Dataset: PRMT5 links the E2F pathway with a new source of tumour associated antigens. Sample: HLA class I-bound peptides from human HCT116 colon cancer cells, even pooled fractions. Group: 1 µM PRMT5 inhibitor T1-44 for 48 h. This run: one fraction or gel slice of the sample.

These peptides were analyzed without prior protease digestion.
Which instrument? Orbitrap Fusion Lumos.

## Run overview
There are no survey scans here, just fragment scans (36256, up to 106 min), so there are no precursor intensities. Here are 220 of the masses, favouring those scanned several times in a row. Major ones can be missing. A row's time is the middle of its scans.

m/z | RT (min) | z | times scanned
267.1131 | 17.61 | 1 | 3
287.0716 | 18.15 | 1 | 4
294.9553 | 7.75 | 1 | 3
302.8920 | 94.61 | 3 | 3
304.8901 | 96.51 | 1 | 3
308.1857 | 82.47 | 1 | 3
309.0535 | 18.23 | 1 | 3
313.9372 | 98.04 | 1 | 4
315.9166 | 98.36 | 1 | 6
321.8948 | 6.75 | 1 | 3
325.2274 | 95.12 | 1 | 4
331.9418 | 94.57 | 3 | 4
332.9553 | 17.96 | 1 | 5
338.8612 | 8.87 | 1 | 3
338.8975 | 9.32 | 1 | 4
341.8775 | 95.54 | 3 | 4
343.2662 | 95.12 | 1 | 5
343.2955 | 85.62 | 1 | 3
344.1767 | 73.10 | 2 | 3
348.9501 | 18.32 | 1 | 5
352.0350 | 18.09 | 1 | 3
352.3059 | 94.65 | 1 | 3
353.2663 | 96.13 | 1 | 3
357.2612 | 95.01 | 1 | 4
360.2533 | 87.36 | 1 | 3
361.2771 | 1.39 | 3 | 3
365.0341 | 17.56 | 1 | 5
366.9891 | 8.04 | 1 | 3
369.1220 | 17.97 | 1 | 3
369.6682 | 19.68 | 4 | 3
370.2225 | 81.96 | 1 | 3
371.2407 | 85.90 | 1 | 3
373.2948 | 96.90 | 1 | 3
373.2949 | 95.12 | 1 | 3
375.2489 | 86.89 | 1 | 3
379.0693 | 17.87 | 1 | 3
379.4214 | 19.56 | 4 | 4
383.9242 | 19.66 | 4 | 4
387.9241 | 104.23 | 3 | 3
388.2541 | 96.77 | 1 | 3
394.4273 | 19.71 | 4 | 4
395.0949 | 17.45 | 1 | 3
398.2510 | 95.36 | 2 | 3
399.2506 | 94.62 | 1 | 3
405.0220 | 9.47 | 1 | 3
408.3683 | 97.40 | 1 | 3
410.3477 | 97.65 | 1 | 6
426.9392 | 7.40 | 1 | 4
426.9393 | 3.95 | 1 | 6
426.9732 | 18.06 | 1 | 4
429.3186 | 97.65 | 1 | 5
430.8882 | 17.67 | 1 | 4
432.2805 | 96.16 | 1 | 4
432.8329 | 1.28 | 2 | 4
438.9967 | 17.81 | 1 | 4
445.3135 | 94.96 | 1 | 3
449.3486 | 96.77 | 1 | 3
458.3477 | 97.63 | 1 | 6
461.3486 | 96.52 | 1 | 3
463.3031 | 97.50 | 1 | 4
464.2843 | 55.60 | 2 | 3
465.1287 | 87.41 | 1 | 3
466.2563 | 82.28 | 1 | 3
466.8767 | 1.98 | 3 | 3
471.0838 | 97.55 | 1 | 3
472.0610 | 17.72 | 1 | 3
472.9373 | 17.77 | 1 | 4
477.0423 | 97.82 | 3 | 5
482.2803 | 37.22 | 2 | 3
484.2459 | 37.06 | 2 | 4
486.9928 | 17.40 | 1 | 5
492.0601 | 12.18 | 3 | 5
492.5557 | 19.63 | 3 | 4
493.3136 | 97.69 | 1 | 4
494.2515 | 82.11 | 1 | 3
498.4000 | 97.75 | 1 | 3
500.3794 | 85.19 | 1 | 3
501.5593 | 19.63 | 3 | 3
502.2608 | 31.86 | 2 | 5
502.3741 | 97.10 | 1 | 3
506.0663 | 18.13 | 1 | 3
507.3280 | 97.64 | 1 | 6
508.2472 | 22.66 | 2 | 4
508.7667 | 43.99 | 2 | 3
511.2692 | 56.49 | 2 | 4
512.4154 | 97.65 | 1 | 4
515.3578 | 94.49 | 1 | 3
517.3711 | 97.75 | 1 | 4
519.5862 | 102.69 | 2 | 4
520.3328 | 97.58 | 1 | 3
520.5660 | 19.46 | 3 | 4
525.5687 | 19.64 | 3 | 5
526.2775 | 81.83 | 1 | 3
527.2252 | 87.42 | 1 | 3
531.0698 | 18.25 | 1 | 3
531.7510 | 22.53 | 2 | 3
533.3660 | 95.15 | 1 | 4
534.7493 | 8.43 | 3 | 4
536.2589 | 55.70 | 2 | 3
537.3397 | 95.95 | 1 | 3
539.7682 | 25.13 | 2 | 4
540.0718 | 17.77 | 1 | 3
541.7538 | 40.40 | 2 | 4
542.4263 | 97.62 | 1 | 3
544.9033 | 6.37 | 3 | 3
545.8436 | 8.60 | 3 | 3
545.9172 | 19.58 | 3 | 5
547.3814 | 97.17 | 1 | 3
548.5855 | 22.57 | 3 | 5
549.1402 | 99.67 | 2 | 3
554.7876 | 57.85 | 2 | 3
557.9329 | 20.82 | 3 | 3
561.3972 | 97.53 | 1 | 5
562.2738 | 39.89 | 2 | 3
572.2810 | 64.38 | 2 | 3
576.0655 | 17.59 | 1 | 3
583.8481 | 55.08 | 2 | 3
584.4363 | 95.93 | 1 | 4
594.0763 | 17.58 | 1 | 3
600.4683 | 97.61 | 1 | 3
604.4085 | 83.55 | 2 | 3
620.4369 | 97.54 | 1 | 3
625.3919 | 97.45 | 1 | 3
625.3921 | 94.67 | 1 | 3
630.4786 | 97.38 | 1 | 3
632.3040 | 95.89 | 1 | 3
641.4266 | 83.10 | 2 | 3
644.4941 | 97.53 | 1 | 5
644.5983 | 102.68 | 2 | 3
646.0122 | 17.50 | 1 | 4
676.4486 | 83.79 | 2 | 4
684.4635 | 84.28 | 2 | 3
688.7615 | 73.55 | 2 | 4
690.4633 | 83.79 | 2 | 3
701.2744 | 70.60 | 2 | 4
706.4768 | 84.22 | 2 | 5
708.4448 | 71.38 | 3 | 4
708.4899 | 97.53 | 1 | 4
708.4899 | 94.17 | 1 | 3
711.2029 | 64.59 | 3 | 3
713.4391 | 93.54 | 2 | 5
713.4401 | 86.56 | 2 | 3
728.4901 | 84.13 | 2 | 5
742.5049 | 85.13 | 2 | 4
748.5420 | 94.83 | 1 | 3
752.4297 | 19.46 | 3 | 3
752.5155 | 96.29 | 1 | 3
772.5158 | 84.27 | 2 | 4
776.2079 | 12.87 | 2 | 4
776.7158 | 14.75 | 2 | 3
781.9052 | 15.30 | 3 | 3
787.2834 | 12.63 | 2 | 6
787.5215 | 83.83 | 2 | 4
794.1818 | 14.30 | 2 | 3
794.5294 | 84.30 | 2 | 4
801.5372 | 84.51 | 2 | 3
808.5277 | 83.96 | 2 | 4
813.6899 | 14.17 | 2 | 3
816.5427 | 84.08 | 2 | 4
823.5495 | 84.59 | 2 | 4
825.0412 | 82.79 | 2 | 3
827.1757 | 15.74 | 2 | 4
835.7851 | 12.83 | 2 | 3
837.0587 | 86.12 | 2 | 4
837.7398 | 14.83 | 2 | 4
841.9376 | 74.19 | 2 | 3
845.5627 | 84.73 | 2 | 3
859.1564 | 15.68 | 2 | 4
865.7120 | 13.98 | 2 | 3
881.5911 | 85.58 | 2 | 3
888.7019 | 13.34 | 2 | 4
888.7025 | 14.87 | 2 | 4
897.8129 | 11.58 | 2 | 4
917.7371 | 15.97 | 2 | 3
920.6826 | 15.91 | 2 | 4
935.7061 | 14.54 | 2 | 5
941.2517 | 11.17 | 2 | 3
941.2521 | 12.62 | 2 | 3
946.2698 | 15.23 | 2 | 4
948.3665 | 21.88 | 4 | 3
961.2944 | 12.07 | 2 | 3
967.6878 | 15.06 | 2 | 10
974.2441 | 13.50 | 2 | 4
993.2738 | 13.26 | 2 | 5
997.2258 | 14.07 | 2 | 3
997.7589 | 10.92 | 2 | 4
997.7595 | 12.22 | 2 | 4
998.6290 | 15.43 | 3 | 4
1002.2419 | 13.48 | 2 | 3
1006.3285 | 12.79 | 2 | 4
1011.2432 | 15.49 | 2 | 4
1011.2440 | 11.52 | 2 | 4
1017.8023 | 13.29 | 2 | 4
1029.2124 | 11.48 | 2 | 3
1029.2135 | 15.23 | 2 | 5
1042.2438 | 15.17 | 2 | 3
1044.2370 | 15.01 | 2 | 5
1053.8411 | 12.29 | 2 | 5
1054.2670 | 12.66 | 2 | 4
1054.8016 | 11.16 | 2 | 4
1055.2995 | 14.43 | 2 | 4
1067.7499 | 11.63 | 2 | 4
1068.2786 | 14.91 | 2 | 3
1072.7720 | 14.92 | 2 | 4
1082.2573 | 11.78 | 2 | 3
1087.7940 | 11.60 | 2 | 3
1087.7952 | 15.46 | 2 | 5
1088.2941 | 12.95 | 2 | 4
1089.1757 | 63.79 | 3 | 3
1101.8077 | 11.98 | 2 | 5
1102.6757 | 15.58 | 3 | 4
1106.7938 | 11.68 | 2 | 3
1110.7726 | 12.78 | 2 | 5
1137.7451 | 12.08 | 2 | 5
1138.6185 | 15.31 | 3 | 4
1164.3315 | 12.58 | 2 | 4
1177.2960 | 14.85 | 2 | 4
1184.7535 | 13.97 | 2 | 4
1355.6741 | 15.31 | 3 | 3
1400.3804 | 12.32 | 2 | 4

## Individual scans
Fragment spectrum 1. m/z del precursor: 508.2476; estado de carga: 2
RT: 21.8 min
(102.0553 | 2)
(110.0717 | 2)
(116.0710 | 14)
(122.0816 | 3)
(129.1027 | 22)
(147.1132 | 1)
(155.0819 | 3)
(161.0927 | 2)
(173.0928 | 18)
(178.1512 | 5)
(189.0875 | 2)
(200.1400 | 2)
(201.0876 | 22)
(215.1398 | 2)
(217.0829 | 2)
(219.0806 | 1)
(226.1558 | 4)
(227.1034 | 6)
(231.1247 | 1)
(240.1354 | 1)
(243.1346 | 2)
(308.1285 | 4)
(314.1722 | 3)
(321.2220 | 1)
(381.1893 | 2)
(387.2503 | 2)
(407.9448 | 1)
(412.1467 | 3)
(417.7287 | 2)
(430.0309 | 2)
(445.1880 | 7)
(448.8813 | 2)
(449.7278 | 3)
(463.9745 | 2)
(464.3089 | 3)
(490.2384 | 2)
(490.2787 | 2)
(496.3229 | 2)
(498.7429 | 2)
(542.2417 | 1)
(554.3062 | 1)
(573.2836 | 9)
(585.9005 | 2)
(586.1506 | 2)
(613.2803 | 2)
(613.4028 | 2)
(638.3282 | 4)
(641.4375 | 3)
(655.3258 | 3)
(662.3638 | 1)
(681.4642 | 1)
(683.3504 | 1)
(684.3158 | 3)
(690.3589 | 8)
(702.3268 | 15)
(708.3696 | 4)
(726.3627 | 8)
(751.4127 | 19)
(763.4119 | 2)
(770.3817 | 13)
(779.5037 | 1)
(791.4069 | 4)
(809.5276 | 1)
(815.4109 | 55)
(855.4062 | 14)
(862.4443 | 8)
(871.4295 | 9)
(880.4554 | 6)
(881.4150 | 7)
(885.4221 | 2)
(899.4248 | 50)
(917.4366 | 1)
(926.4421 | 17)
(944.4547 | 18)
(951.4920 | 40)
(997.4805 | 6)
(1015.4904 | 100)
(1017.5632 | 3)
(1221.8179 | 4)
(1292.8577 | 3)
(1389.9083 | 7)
Best match: AELEKHM(+15.99)AA (confident, 99%)
Source protein: Ribosome-binding protein 1 (RRBP1, Q9P2E9)
Labelled peaks:
102.0553 → immonium E
110.0717 → immonium H
161.0927 → y2
173.0928 → a2
201.0876 → b2
308.1285 → y3
314.1722 → b3
381.1893 → y4-64
445.1880 → y4
542.2417 → int EKHM(+15.99)
573.2836 → y5
638.3282 → y6-64
684.3158 → y6-18
690.3589 → b6-18
702.3268 → y6
708.3696 → b6
751.4127 → y7-64
791.4069 → b7-64
815.4109 → y7
855.4062 → b7
862.4443 → b8-64
880.4554 → y8-64
926.4421 → b8
944.4547 → y8
1015.4904 → precursor

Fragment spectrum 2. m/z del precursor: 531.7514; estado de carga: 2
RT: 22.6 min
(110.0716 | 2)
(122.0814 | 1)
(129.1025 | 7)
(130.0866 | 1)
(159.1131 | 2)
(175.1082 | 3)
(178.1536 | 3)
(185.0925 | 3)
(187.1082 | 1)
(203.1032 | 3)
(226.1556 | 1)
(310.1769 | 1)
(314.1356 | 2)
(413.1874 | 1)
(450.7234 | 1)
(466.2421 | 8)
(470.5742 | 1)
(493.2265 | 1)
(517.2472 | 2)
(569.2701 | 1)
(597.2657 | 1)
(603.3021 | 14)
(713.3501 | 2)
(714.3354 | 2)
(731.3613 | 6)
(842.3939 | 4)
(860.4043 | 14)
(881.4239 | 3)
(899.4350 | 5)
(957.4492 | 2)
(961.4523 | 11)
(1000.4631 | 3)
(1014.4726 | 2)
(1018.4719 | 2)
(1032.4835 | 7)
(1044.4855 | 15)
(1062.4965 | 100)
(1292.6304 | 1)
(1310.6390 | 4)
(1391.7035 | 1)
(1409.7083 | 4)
Best match: TTEQHGARY (confident, 99%)
Source protein: Tapasin (TAPBP, O15533)
Labelled peaks:
110.0716 → immonium H
175.1082 → a2
185.0925 → b2-18
203.1032 → b2
314.1356 → b3-18
466.2421 → y4
569.2701 → a5
597.2657 → b5
603.3021 → y5
714.3354 → y6-17
731.3613 → y6
842.3939 → y7-18
860.4043 → y7
881.4239 → b8
961.4523 → y8
1062.4965 → precursor

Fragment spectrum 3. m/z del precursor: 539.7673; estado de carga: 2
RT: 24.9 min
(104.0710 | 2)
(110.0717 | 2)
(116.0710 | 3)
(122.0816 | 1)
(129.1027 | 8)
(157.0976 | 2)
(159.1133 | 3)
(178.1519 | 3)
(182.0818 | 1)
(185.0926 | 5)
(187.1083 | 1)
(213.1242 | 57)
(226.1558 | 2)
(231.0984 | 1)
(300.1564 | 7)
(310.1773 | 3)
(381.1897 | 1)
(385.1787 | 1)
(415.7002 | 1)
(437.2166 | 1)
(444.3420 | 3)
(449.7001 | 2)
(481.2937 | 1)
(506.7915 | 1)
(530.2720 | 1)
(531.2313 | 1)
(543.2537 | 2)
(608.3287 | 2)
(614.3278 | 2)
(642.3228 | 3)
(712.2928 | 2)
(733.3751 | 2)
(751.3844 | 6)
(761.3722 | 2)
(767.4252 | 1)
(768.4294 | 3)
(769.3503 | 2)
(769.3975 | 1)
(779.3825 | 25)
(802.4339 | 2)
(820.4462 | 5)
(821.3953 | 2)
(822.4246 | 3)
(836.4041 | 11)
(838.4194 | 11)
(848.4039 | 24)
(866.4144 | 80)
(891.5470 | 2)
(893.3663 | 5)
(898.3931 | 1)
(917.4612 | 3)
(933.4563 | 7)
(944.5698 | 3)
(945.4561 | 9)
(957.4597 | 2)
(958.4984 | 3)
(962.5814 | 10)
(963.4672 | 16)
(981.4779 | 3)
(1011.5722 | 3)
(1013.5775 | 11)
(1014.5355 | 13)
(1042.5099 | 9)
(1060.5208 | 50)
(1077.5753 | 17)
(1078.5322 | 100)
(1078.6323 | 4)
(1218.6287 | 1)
Best match: EEQRVHSPP (confident, 99%)
Source protein: Mini-chromosome maintenance complex-binding protein (MCMBP, Q9BTE3)
Labelled peaks:
110.0717 → immonium H
116.0710 → y1
157.0976 → int SP-28
185.0926 → int SP
213.1242 → y2
231.0984 → a2
300.1564 → y3
381.1897 → b6-18^2
437.2166 → y4
543.2537 → b4
614.3278 → a5
642.3228 → b5
751.3844 → a6
761.3722 → b6-18
779.3825 → b6
802.4339 → y7-18
820.4462 → y7
838.4194 → a7
848.4039 → b7-18
866.4144 → b7
945.4561 → b8-18
963.4672 → b8
1078.5322 → precursor

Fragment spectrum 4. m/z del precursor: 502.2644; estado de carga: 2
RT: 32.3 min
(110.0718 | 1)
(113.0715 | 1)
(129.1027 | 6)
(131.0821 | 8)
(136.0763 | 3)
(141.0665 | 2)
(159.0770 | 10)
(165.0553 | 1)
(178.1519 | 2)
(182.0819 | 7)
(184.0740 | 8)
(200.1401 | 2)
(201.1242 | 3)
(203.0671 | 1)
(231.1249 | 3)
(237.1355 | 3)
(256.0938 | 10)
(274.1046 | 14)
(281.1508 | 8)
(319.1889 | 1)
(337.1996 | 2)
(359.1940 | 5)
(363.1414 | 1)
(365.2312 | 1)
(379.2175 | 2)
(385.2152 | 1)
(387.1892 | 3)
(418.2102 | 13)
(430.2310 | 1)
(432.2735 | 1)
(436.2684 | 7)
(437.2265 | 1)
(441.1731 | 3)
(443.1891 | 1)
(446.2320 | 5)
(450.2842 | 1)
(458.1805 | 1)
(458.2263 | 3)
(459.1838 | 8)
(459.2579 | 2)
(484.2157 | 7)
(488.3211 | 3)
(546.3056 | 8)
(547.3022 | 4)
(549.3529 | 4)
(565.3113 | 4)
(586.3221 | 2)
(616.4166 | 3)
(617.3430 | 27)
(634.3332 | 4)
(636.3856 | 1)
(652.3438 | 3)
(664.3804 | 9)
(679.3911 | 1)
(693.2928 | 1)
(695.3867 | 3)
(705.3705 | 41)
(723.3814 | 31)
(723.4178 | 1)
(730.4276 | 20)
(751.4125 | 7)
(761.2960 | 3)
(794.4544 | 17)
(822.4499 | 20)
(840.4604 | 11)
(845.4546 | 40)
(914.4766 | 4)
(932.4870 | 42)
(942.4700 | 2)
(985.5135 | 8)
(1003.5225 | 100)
Best match: ASDIAKHVY (confident, 99%)
Source protein: Ubiquitin-like protein 3 (UBL3, O95164)
Labelled peaks:
110.0718 → immonium H
131.0821 → a2
136.0763 → immonium Y
141.0665 → b2-18
159.0770 → b2
182.0819 → y1
200.1401 → int AK
203.0671 → int SD
237.1355 → int HV
256.0938 → b3-18
274.1046 → b3
281.1508 → y2
337.1996 → int AKH
359.1940 → a4
365.2312 → int KHV
387.1892 → b4
418.2102 → y3
430.2310 → a5
436.2684 → int AKHV
450.2842 → int IAKH
458.2263 → b5
546.3056 → y4
586.3221 → b6
617.3430 → y5
695.3867 → a7
705.3705 → b7-18
723.3814 → b7
730.4276 → y6
794.4544 → a8
822.4499 → b8
845.4546 → y7
914.4766 → y8-18
932.4870 → y8
1003.5225 → precursor

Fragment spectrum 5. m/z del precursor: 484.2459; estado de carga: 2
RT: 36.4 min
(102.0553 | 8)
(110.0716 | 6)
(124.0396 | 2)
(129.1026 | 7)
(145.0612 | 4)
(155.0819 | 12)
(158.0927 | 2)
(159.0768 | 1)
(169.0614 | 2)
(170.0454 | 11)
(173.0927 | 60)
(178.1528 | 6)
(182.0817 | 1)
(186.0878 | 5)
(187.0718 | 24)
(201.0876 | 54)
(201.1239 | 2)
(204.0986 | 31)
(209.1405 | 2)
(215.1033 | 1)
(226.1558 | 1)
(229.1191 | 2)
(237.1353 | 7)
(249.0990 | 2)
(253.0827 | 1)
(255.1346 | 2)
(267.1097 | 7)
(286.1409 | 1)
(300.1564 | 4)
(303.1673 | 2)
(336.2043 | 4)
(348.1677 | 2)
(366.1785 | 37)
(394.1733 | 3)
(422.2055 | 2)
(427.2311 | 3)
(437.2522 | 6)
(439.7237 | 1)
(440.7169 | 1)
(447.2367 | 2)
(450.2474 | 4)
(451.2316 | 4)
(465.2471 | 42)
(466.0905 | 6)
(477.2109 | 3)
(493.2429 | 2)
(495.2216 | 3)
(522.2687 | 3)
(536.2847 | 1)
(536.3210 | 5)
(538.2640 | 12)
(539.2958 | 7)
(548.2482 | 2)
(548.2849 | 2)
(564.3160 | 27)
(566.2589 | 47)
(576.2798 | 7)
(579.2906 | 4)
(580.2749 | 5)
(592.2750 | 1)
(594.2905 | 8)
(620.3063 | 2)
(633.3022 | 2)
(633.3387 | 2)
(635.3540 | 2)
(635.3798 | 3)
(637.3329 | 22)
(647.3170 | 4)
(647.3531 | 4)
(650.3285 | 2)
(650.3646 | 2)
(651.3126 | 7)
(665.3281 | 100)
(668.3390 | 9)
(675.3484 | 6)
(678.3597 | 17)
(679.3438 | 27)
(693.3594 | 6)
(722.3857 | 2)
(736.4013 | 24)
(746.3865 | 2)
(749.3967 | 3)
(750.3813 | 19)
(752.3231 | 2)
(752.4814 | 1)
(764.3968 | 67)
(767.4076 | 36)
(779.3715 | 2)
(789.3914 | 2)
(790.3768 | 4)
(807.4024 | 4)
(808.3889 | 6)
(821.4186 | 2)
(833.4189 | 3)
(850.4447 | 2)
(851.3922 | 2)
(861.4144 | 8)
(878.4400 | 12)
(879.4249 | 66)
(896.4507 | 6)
Best match: AEVEHVVNA (confident, 99%)
Source protein: L-xylulose reductase (DCXR, Q7Z4W1)
Labelled peaks:
102.0553 → immonium E
110.0716 → immonium H
173.0927 → a2
186.0878 → y2-18
187.0718 → y2-17
201.0876 → b2
201.1239 → int EV-28
204.0986 → y2
209.1405 → int HV-28
229.1191 → int EV
237.1353 → int HV
249.0990 → int EH-18
267.1097 → int EH
286.1409 → y3-17
300.1564 → b3
303.1673 → y3
336.2043 → int HVV
348.1677 → int VEH-18
366.1785 → int VEH
439.7237 → b8^2
450.2474 → int HVVN
465.2471 → int VEHV
495.2216 → int EVEH
522.2687 → y5-17
538.2640 → a5
539.2958 → y5
548.2482 → b5-18
566.2589 → b5
637.3329 → a6
647.3170 → b6-18
650.3285 → y6-18
651.3126 → y6-17
665.3281 → b6
668.3390 → y6
736.4013 → a7
746.3865 → b7-18
749.3967 → y7-18
750.3813 → y7-17
764.3968 → b7
767.4076 → y7
850.4447 → a8
861.4144 → b8-17
878.4400 → b8
879.4249 → y8-17
896.4507 → y8

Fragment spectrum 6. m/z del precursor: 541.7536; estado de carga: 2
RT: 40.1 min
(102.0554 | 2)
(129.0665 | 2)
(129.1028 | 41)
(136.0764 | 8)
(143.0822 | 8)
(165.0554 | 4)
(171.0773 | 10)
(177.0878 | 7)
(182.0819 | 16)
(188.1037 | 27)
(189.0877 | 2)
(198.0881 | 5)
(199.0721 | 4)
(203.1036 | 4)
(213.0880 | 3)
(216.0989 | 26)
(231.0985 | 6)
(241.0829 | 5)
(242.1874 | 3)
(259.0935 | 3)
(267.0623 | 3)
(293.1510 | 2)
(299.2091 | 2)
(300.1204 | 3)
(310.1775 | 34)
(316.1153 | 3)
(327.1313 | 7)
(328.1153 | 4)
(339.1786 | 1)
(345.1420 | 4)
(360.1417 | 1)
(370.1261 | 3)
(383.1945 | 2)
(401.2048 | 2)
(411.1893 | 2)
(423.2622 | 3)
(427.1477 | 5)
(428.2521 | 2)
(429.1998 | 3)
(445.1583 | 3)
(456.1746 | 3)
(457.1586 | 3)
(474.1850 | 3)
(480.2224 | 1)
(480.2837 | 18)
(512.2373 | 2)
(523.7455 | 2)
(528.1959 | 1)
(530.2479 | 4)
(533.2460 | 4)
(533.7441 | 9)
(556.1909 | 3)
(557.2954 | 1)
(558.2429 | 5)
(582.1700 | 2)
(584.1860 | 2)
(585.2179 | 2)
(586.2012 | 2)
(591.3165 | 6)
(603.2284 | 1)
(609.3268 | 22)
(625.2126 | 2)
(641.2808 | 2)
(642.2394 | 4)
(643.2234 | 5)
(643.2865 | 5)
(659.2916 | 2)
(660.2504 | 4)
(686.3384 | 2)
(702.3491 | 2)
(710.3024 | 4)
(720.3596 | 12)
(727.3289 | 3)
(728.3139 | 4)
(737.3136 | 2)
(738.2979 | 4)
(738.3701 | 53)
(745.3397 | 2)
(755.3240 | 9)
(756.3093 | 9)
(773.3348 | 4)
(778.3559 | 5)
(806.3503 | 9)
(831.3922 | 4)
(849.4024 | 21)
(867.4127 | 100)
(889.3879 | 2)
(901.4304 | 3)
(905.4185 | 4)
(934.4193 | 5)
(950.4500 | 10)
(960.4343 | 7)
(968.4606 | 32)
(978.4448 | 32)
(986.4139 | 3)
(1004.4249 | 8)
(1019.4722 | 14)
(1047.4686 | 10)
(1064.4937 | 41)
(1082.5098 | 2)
Best match: NTEEEGLKY (confident, 99%)
Source protein: Bcl-2-associated transcription factor 1 (BCLAF1, Q9NYF8)
Labelled peaks:
102.0554 → immonium E
136.0764 → immonium Y
182.0819 → y1
188.1037 → a2
198.0881 → b2-18
199.0721 → b2-17
203.1036 → int TE-28
213.0880 → int TE-18
216.0989 → b2
231.0985 → int TE
241.0829 → int EE-18
242.1874 → int LK
259.0935 → int EE
293.1510 → y2-17
299.2091 → int GLK
310.1775 → y2
316.1153 → int EEG
327.1313 → b3-18
328.1153 → b3-17
345.1420 → b3
360.1417 → int TEE
423.2622 → y3
428.2521 → int EGLK
429.1998 → int EEGL
445.1583 → int EEEG
456.1746 → b4-18
457.1586 → b4-17
474.1850 → b4
480.2837 → y4
533.2460 → precursor-17^2
585.2179 → b5-18
586.2012 → b5-17
591.3165 → y5-18
603.2284 → b5
609.3268 → y5
642.2394 → b6-18
643.2234 → b6-17
660.2504 → b6
720.3596 → y6-18
738.3701 → y6
745.3397 → a7
755.3240 → b7-18
756.3093 → b7-17
773.3348 → b7
849.4024 → y7-18
867.4127 → y7
901.4304 → b8
950.4500 → y8-18
968.4606 → y8
1082.5098 → precursor

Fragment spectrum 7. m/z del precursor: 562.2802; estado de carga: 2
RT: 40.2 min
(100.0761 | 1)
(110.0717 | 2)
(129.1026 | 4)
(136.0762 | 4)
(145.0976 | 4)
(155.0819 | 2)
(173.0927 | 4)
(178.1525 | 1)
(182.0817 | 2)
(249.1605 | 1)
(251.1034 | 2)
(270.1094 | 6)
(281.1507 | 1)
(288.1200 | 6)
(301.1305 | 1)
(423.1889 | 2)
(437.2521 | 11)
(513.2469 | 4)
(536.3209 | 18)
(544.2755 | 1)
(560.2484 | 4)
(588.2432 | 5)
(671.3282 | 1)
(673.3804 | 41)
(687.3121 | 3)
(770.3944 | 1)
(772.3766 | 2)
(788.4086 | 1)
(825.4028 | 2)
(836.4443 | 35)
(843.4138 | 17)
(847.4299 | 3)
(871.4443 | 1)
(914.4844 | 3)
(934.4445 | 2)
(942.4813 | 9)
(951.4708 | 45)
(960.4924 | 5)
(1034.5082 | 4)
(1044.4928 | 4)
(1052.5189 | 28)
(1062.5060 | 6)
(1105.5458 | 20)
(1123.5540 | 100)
Best match: ATDYHVRVY (confident, 99%)
Source protein: Fibronectin type III domain-containing protein 3B (FNDC3B, Q53EP0)
Labelled peaks:
110.0717 → immonium H
136.0762 → immonium Y
145.0976 → a2
155.0819 → b2-18
173.0927 → b2
182.0817 → y1
270.1094 → b3-18
281.1507 → y2
288.1200 → b3
301.1305 → int YH
437.2521 → y3
536.3209 → y4
560.2484 → a5
588.2432 → b5
673.3804 → y5
687.3121 → b6
825.4028 → b7-18
836.4443 → y6
843.4138 → b7
914.4844 → a8
934.4445 → y7-17
942.4813 → b8
951.4708 → y7
1034.5082 → y8-18
1052.5189 → y8
1123.5540 → precursor

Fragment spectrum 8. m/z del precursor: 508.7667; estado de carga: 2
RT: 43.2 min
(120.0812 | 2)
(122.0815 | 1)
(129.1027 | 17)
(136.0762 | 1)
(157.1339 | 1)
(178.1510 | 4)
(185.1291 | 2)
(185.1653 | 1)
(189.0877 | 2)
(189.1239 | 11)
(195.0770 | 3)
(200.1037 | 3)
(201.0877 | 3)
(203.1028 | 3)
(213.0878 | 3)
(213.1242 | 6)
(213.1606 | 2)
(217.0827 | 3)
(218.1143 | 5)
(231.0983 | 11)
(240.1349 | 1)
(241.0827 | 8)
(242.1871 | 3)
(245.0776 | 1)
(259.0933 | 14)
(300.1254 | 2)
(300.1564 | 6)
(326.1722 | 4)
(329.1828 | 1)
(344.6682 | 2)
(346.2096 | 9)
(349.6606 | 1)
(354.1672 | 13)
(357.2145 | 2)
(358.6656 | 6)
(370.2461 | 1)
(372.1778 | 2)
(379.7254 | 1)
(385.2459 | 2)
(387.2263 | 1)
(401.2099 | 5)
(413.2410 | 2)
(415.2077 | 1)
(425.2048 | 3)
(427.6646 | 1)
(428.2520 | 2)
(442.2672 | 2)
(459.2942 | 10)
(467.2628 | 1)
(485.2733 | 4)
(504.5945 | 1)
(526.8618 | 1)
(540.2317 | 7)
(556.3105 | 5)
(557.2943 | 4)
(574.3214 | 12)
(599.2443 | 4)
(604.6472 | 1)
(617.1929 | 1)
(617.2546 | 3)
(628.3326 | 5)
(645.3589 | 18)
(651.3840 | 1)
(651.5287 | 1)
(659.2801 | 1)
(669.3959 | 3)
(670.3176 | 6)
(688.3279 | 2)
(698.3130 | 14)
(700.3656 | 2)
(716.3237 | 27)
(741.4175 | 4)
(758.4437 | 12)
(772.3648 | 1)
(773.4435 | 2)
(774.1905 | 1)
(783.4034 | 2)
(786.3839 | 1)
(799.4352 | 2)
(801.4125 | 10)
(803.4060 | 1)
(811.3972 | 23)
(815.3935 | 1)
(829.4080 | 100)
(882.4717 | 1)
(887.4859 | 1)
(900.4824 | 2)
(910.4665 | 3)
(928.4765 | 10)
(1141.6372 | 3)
Best match: EELADIKQA (confident, 99%)
Source protein: DnaJ homolog subfamily C member 9 (DNAJC9, Q8WXX5)
Labelled peaks:
200.1037 → y2-18
201.0877 → y2-17
218.1143 → y2
231.0983 → a2
241.0827 → b2-18
259.0933 → b2
300.1564 → int LAD
329.1828 → y3-17
346.2096 → y3
354.1672 → b3-18
357.2145 → int DIK
370.2461 → int IKQ
372.1778 → b3
379.7254 → y7^2
413.2410 → int LADI
425.2048 → b4-18
428.2520 → int ADIK
442.2672 → y4-17
459.2942 → y4
485.2733 → int DIKQ
540.2317 → b5-18
556.3105 → y5-18
557.2943 → y5-17
574.3214 → y5
628.3326 → y6-17
645.3589 → y6
741.4175 → y7-17
758.4437 → y7
887.4859 → y8

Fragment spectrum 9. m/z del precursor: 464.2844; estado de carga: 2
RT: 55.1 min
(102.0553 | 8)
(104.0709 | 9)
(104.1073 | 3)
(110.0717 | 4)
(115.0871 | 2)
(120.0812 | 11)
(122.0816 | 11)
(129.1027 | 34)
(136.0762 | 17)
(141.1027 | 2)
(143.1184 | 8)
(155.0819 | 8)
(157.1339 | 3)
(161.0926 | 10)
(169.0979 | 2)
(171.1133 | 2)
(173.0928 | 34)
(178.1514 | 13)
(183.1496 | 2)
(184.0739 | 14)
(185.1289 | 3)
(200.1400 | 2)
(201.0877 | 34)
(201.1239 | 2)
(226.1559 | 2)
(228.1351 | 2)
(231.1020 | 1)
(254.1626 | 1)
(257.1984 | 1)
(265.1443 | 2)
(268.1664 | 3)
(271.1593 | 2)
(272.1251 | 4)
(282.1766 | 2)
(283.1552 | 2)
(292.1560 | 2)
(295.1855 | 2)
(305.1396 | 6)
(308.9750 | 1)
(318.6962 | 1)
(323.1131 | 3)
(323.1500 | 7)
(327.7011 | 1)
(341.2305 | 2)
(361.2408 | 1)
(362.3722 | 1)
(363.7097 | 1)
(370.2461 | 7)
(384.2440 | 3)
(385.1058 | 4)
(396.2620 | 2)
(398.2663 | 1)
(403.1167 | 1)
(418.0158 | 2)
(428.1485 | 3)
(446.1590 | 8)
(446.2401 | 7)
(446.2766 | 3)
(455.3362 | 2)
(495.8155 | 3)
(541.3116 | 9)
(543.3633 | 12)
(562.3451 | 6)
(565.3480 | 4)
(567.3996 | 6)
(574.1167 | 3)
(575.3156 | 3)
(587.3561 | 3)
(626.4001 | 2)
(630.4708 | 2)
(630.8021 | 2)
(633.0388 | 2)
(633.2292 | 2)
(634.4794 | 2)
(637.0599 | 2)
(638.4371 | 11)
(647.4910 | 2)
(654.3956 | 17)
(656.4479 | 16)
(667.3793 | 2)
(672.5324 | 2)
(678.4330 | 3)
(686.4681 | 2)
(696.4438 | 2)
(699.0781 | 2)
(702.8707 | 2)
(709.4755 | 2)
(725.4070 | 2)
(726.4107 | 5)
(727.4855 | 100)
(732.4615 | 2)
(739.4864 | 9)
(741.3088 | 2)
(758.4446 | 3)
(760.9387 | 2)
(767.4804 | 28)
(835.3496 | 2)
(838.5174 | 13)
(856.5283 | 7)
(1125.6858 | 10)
Best match: AEAIRILAA (confident, 99%)
Source protein: Stomatin-like protein 2, mitochondrial (STOML2, Q9UJZ1)
Labelled peaks:
102.0553 → immonium E
157.1339 → int AI-28
161.0926 → y2
173.0928 → a2
185.1289 → int AI
201.0877 → b2
271.1593 → b5^2
272.1251 → b3
318.6962 → b6-18^2
327.7011 → b6^2
341.2305 → int AIR
384.2440 → b7^2
541.3116 → b5
543.3633 → y5
626.4001 → a6
654.3956 → b6
656.4479 → y6
727.4855 → y7
739.4864 → a7
767.4804 → b7
838.5174 → b8
856.5283 → y8

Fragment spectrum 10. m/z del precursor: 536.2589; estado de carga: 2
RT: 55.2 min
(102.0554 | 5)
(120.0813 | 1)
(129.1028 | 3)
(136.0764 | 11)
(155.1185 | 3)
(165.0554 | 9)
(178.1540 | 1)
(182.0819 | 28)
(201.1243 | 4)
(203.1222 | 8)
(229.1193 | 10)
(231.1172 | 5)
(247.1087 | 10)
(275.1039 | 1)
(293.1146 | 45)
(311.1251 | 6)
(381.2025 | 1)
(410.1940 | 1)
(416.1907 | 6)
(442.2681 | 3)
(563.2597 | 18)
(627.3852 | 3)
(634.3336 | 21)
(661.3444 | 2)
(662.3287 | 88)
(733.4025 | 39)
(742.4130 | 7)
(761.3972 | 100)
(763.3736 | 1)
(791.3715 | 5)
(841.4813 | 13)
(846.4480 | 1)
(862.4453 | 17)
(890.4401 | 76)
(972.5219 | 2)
Best match: SRGDFVVEY (confident, 99%)
Source protein: N-lysine methyltransferase KMT5A (KMT5A, Q9NQR1)
Labelled peaks:
102.0554 → immonium E
120.0813 → immonium F
136.0764 → immonium Y
182.0819 → y1
201.1243 → int VE-28
229.1193 → int VE
293.1146 → y2-18
311.1251 → y2
381.2025 → b7^2
410.1940 → y3
416.1907 → b4
563.2597 → b5
634.3336 → a6
662.3287 → b6
733.4025 → a7
761.3972 → b7
862.4453 → a8
890.4401 → b8
Further peaks fit a co-eluting peptide: VMVDGKPVNL/2 at m/z 536.30, with b2 231.1172, y4 442.2681, y6 627.3852, y7 742.4130, y8 841.4813, y9 972.5219

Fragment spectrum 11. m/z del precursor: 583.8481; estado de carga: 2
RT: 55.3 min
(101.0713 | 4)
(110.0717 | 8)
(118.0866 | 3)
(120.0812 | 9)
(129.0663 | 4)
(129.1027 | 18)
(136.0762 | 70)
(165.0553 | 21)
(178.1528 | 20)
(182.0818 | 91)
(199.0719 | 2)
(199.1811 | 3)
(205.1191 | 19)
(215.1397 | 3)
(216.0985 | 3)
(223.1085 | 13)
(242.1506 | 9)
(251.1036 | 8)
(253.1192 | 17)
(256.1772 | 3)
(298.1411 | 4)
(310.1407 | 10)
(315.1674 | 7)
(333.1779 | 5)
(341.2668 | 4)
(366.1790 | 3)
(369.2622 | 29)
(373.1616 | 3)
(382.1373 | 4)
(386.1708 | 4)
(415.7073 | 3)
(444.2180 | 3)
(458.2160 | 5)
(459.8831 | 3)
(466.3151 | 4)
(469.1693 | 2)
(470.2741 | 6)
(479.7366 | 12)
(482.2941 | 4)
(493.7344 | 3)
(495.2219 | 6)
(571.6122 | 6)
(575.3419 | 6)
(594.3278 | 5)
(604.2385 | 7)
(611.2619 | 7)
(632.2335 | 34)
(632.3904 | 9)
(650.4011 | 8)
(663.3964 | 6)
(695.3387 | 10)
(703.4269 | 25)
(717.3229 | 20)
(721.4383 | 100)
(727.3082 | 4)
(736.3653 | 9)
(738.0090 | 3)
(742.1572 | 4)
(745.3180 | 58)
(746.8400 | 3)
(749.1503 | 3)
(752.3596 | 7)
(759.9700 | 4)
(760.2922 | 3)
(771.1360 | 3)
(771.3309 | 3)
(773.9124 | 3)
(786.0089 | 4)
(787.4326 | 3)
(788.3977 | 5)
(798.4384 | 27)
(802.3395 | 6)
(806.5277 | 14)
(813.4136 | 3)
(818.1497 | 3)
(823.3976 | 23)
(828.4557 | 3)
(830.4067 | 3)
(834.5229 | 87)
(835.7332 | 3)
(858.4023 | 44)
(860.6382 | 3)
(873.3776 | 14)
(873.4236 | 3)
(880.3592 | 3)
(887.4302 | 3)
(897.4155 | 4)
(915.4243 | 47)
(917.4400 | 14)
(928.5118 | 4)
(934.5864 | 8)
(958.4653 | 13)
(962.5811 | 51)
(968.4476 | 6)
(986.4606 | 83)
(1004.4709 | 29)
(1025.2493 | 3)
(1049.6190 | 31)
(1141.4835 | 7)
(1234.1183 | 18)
Best match: RVLPPSALQSV (confident, 99%)
Source protein: Aurora kinase B (AURKB, Q96GD4)
Labelled peaks:
101.0713 → immonium Q
118.0866 → y1
205.1191 → y2
256.1772 → b2
315.1674 → y3-18
333.1779 → y3
341.2668 → a3
369.2622 → b3
466.3151 → b4
575.3419 → precursor-17^2
594.3278 → int PPSALQ
632.3904 → b6-18
650.4011 → b6
703.4269 → b7-18
721.4383 → b7
798.4384 → y8
806.5277 → a8
834.5229 → b8
934.5864 → a9
962.5811 → b9
1049.6190 → b10

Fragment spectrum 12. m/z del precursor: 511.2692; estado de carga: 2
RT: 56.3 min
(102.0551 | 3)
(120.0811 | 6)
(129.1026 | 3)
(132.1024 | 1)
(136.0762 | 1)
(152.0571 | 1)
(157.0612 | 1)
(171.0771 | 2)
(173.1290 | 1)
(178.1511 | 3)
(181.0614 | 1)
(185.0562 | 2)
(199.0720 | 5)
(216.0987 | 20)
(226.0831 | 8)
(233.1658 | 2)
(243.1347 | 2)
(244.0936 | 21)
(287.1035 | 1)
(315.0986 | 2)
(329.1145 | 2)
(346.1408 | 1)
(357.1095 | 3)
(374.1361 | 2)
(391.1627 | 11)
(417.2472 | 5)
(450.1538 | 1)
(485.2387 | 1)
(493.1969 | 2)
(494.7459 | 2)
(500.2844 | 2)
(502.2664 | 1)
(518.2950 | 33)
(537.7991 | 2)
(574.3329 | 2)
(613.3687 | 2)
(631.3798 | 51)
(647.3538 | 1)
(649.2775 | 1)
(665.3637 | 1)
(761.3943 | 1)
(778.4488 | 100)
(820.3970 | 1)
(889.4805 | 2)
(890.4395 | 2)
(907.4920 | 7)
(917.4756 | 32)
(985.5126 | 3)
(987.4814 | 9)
Best match: NEFLTREL (confident, 99%)
Source protein: Small ribosomal subunit protein uS3 (RPS3, P23396)
Labelled peaks:
102.0551 → immonium E
120.0811 → immonium F
132.1024 → y1
216.0987 → a2
226.0831 → b2-18
243.1347 → y2-18
244.0936 → b2
374.1361 → b3-17
391.1627 → b3
417.2472 → y3
500.2844 → y4-18
502.2664 → precursor-18^2
518.2950 → y4
613.3687 → y5-18
631.3798 → y5
761.3943 → b6
778.4488 → y6
889.4805 → y7-18
890.4395 → b7
907.4920 → y7

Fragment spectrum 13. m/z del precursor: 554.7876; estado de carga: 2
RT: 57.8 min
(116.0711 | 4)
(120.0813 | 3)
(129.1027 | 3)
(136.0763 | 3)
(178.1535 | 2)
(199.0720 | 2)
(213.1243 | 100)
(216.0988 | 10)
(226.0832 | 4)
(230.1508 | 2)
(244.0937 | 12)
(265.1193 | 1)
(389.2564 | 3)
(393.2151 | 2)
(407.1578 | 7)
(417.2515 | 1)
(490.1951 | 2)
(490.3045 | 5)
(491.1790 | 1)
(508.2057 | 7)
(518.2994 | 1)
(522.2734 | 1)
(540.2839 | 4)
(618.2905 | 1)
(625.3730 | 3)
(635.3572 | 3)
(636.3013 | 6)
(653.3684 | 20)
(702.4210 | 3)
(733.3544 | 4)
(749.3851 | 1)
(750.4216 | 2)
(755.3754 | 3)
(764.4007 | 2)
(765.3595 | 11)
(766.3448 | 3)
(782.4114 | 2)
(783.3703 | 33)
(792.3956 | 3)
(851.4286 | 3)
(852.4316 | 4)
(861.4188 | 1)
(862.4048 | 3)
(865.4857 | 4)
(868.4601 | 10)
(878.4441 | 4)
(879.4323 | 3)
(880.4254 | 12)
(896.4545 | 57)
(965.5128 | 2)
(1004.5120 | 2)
Best match: NEYTKFIPP (confident, 99%)
Source protein: [Pyruvate dehydrogenase [acetyl-transferring]]-phosphatase 1, mitochondrial (PDP1, Q9P0J1)
Labelled peaks:
116.0711 → y1
120.0813 → immonium F
136.0763 → immonium Y
213.1243 → y2
216.0988 → a2
226.0832 → b2-18
230.1508 → int TK
244.0937 → b2
265.1193 → int YT
389.2564 → int KFI
393.2151 → int YTK
407.1578 → b3
490.1951 → b4-18
490.3045 → int TKFI
491.1790 → b4-17
508.2057 → b4
540.2839 → int YTKF
618.2905 → b5-18
636.3013 → b5
702.4210 → y6
755.3754 → a6
765.3595 → b6-18
766.3448 → b6-17
783.3703 → b6
865.4857 → y7
868.4601 → a7
878.4441 → b7-18
879.4323 → b7-17
896.4545 → b7

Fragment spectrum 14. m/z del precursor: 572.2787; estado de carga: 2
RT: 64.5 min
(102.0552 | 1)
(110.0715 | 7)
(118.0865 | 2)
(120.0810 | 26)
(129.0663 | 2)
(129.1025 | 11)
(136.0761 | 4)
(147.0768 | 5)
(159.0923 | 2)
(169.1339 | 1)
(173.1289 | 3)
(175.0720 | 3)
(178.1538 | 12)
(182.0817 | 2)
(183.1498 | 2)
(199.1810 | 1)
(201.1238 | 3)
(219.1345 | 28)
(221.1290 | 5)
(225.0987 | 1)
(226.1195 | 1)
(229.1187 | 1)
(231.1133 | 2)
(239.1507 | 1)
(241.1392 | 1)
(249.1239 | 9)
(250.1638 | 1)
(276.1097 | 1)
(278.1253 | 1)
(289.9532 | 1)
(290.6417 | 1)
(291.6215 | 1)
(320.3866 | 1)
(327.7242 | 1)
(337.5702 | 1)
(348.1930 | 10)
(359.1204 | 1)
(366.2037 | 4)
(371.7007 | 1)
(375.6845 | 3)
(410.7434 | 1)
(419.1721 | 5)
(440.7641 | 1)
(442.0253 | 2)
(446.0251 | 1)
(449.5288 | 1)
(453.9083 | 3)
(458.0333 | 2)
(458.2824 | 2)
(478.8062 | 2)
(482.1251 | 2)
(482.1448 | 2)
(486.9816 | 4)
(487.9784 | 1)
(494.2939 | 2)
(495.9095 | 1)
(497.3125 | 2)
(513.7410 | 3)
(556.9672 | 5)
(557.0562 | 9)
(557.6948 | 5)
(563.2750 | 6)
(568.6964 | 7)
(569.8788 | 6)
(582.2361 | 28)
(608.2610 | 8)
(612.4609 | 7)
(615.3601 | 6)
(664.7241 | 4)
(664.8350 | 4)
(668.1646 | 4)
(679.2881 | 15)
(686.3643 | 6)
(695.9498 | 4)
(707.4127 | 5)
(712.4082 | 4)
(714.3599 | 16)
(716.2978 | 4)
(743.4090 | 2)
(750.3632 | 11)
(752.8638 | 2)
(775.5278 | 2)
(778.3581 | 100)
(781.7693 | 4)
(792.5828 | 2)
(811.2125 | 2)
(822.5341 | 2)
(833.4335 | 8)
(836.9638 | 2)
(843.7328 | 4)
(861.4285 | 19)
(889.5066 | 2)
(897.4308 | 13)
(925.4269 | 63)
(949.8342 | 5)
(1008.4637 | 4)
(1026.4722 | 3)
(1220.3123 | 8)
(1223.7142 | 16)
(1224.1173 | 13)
Best match: RM(+15.99)DYPVFTV (confident, 99%)
Source protein: Protein sel-1 homolog 3 (SEL1L3, Q68CR1)
Labelled peaks:
118.0865 → y1
120.0810 → immonium F
136.0761 → immonium Y
201.1238 → y2-18
219.1345 → y2
221.1290 → int FT-28
231.1133 → int FT-18
249.1239 → int FT
291.6215 → b4^2
348.1930 → y3-18
366.2037 → y3
419.1721 → b3
513.7410 → b8^2
563.2750 → precursor-18^2
582.2361 → b4
679.2881 → b5
714.3599 → b6-64
750.3632 → a6
778.3581 → b6
861.4285 → b7-64
897.4308 → a7
925.4269 → b7
1008.4637 → b8-18
1026.4722 → b8

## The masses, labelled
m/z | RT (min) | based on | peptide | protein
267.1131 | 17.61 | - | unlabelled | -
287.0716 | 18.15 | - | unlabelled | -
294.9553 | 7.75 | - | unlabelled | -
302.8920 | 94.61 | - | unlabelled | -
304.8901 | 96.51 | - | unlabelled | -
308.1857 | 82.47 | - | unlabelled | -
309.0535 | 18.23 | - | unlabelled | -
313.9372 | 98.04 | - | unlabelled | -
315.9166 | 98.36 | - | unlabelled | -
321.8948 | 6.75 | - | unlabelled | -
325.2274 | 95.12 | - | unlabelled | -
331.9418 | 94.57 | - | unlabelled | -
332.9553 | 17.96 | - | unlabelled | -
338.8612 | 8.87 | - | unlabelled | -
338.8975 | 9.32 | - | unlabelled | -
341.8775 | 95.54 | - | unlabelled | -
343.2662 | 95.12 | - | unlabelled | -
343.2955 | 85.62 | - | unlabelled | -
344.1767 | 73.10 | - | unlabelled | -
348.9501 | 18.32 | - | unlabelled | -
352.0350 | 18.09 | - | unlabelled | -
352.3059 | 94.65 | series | probably a PEG-type polymer or detergent, in a series with steps of C2H4O | -
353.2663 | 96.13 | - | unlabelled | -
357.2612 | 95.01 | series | probably a PEG-type polymer or detergent, in a series with steps of C2H4O | -
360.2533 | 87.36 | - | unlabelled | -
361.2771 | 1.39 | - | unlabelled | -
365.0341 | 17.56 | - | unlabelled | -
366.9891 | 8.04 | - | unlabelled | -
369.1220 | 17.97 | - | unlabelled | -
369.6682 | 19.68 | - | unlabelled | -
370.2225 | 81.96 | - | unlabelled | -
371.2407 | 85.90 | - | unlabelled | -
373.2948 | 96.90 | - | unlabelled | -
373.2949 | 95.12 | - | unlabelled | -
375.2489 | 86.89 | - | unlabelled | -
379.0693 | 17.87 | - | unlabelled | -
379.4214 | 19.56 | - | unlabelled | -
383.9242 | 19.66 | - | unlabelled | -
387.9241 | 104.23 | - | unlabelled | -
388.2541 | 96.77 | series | probably a PEG-type polymer or detergent, in a series with steps of C2H4O | -
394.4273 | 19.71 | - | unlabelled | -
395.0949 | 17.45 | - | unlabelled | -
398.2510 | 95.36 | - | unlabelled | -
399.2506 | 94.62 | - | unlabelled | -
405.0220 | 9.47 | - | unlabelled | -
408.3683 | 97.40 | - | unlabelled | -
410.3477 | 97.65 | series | probably a PEG-type polymer or detergent, in a series with steps of C2H4O | -
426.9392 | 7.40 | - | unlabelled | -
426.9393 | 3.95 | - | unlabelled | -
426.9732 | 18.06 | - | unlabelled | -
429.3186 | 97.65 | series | probably a PEG-type polymer or detergent, in a series with steps of C2H4O | -
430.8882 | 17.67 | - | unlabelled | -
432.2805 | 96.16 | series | probably a PEG-type polymer or detergent, in a series with steps of C2H4O | -
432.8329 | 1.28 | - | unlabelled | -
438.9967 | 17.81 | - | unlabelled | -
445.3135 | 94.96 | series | probably a PEG-type polymer or detergent, in a series with steps of C2H4O | -
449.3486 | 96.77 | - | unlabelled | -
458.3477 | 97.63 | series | probably a PEG-type polymer or detergent, in a series with steps of C2H4O | -
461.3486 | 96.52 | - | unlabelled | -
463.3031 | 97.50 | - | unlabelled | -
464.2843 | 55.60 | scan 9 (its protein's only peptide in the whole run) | AEAIRILAA | STOML2 (rests on one peptide)
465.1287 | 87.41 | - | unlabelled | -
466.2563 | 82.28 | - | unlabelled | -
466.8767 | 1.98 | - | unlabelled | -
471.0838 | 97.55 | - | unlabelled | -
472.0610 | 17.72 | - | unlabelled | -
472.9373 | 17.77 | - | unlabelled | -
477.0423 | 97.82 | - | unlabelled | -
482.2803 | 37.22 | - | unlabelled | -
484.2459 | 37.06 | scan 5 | AEVEHVVNA | DCXR
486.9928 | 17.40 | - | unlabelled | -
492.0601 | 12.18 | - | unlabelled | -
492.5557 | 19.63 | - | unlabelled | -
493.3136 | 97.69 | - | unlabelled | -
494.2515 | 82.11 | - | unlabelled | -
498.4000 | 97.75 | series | probably a PEG-type polymer or detergent, in a series with steps of C2H4O | -
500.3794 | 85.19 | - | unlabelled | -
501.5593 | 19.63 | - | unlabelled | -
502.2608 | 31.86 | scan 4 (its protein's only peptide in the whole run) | ASDIAKHVY | UBL3 (rests on one peptide)
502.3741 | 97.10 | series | probably a PEG-type polymer or detergent, in a series with steps of C2H4O | -
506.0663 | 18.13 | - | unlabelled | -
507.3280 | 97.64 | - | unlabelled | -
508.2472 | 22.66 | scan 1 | AELEKHM(+15.99)AA | RRBP1
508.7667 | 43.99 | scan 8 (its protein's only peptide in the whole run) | EELADIKQA | DNAJC9 (rests on one peptide)
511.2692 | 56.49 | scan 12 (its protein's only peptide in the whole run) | NEFLTREL | RPS3 (rests on one peptide)
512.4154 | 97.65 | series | probably a PEG-type polymer or detergent, in a series with steps of C2H4O | -
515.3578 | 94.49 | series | probably a PEG-type polymer or detergent, in a series with steps of C2H4O | -
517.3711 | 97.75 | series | probably a PEG-type polymer or detergent, in a series with steps of C2H4O | -
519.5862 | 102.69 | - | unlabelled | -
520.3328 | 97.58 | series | probably a PEG-type polymer or detergent, in a series with steps of C2H4O | -
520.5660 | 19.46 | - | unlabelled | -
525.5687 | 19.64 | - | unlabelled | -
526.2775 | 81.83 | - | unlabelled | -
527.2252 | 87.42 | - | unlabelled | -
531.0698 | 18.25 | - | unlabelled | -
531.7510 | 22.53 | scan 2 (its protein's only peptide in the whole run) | TTEQHGARY | TAPBP (rests on one peptide)
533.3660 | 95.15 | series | probably a PEG-type polymer or detergent, in a series with steps of C2H4O | -
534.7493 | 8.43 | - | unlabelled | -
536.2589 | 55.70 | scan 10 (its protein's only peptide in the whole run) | SRGDFVVEY | KMT5A (rests on one peptide)
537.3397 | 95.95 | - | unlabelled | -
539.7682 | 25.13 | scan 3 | EEQRVHSPP | MCMBP
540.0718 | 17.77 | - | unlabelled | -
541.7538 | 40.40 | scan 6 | NTEEEGLKY | BCLAF1
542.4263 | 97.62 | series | probably a PEG-type polymer or detergent, in a series with steps of C2H4O | -
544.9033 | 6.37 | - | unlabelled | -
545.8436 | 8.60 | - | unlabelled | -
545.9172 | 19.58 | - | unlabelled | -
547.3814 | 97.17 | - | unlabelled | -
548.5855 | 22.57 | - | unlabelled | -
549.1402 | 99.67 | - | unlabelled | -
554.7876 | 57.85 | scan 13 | NEYTKFIPP | PDP1
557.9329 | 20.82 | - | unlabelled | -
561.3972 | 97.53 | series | probably a PEG-type polymer or detergent, in a series with steps of C2H4O | -
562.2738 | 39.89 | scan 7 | ATDYHVRVY | FNDC3B
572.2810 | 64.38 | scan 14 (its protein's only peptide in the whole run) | RM(+15.99)DYPVFTV | SEL1L3 (rests on one peptide)
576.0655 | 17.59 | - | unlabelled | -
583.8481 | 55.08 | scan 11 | RVLPPSALQSV | AURKB
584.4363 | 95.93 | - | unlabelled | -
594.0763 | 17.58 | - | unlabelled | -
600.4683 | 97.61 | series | probably a PEG-type polymer or detergent, in a series with steps of C2H4O | -
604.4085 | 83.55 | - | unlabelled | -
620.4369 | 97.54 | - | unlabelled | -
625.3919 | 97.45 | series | probably a PEG-type polymer or detergent, in a series with steps of C2H4O | -
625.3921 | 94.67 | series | probably a PEG-type polymer or detergent, in a series with steps of C2H4O | -
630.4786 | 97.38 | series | probably a PEG-type polymer or detergent, in a series with steps of C2H4O | -
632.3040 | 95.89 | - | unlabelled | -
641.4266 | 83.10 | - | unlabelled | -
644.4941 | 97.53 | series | probably a PEG-type polymer or detergent, in a series with steps of C2H4O | -
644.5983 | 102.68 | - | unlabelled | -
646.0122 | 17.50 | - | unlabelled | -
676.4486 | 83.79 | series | probably a PEG-type polymer or detergent, in a series with steps of C2H4O | -
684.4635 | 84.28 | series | probably a PEG-type polymer or detergent, in a series with steps of C2H4O | -
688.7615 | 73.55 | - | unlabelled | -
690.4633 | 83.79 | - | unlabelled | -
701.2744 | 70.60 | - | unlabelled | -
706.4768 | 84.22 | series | probably a PEG-type polymer or detergent, in a series with steps of C2H4O | -
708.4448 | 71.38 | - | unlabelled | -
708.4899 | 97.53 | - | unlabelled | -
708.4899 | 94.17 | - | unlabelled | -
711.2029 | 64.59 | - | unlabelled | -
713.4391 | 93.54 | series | probably a PEG-type polymer or detergent, in a series with steps of C2H4O | -
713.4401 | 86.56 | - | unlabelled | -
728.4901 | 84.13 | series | probably a PEG-type polymer or detergent, in a series with steps of C2H4O | -
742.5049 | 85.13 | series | probably a PEG-type polymer or detergent, in a series with steps of C2H4O | -
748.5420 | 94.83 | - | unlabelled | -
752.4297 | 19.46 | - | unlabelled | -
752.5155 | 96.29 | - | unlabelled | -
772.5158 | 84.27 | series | probably a PEG-type polymer or detergent, in a series with steps of C2H4O | -
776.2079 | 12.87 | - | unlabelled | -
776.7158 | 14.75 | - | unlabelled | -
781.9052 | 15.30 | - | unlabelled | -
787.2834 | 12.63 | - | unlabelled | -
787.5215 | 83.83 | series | probably a PEG-type polymer or detergent, in a series with steps of C2H4O | -
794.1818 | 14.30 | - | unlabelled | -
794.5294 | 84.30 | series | probably a PEG-type polymer or detergent, in a series with steps of C2H4O | -
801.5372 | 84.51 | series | probably a PEG-type polymer or detergent, in a series with steps of C2H4O | -
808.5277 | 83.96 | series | probably a PEG-type polymer or detergent, in a series with steps of C2H4O | -
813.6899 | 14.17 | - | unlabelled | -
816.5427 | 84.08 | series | probably a PEG-type polymer or detergent, in a series with steps of C2H4O | -
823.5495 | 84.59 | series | probably a PEG-type polymer or detergent, in a series with steps of C2H4O | -
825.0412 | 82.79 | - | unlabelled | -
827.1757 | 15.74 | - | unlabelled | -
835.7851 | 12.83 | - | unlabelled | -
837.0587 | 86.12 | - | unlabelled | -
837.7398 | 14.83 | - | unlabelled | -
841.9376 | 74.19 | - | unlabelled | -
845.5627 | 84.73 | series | probably a PEG-type polymer or detergent, in a series with steps of C2H4O | -
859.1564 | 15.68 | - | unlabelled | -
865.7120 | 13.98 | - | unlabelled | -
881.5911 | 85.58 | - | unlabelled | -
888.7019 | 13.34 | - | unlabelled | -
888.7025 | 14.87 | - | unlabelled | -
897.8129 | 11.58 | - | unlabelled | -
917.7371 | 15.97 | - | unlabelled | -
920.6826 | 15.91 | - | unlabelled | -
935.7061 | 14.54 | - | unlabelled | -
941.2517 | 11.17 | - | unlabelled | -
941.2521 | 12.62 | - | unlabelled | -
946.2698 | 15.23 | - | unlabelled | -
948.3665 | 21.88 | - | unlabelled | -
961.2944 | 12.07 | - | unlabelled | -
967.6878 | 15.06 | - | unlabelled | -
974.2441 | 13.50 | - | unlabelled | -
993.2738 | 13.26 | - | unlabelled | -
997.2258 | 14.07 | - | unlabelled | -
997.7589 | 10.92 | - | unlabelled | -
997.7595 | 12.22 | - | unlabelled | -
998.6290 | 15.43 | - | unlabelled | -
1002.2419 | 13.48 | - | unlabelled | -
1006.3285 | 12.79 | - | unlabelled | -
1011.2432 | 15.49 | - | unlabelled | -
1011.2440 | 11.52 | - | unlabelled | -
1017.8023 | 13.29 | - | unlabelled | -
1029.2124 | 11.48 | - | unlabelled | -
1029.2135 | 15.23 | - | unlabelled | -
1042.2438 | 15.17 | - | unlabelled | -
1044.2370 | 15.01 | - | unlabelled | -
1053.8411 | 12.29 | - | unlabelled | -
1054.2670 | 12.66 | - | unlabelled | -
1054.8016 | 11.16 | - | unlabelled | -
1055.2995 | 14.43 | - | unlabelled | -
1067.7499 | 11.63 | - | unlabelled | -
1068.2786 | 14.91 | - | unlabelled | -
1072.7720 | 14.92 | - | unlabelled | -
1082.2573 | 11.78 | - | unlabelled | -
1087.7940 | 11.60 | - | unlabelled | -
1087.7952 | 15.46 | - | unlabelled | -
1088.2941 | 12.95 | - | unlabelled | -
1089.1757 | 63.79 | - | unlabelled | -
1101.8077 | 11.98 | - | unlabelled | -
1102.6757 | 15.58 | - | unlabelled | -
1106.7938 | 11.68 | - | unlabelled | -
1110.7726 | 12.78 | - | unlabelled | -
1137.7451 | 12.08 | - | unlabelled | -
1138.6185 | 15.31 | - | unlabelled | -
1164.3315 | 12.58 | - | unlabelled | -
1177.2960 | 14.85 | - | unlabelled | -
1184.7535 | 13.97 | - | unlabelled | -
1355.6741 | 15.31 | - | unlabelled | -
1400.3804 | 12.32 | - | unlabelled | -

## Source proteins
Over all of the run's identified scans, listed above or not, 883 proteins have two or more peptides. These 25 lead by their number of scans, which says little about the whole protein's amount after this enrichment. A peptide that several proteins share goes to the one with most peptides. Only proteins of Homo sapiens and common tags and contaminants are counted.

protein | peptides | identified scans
Keratin, type II cytoskeletal 8 (KRT8, P05787) | 26 | 38
Prelamin-A/C (LMNA, P02545) | 20 | 27
Barrier-to-autointegration factor (BANF1, O75531) | 9 | 23
Ubiquitin-ribosomal protein eL40 fusion protein (UBA52, P62987) | 13 | 20
Keratin, type I cytoskeletal 19 (KRT19, P08727) | 14 | 18
Plectin (PLEC, Q15149) | 16 | 17
Cytoplasmic dynein 1 heavy chain 1 (DYNC1H1, Q14204) | 13 | 16
Fatty acid synthase (FASN, P49327) | 12 | 16
A-kinase anchor protein 12 (AKAP12, Q02952) | 12 | 15
E3 ubiquitin/ISG15 ligase TRIM25 (TRIM25, Q14258) | 4 | 14
Elongation factor 2 (EEF2, P13639) | 7 | 13
Eukaryotic translation initiation factor 3 subunit A (EIF3A, Q14152) | 5 | 13
Heat shock protein HSP 90-beta (HSP90AB1, P08238) (or a close relative) | 5 | 13
DNA damage-binding protein 1 (DDB1, Q16531) | 8 | 12
Elongation factor 1-alpha 1 (EEF1A1, P68104) (or a close relative) | 8 | 12
Stathmin (STMN1, P16949) | 6 | 12
Clathrin heavy chain 1 (CLTC, Q00610) | 10 | 11
Protocadherin Fat 1 (FAT1, Q14517) | 9 | 11
Coatomer subunit gamma-1 (COPG1, Q9Y678) | 8 | 11
Asparagine synthetase [glutamine-hydrolyzing] (ASNS, P08243) | 8 | 11
Junction plakoglobin (JUP, P14923) | 7 | 11
Ribosome-binding protein 1 (RRBP1, Q9P2E9) | 6 | 11
Serine/threonine-protein kinase PLK1 (PLK1, P53350) | 4 | 11
Small ribosomal subunit protein uS9 (RPS16, P62249) | 6 | 10
Keratin, type I cytoskeletal 18 (KRT18, P05783) | 8 | 9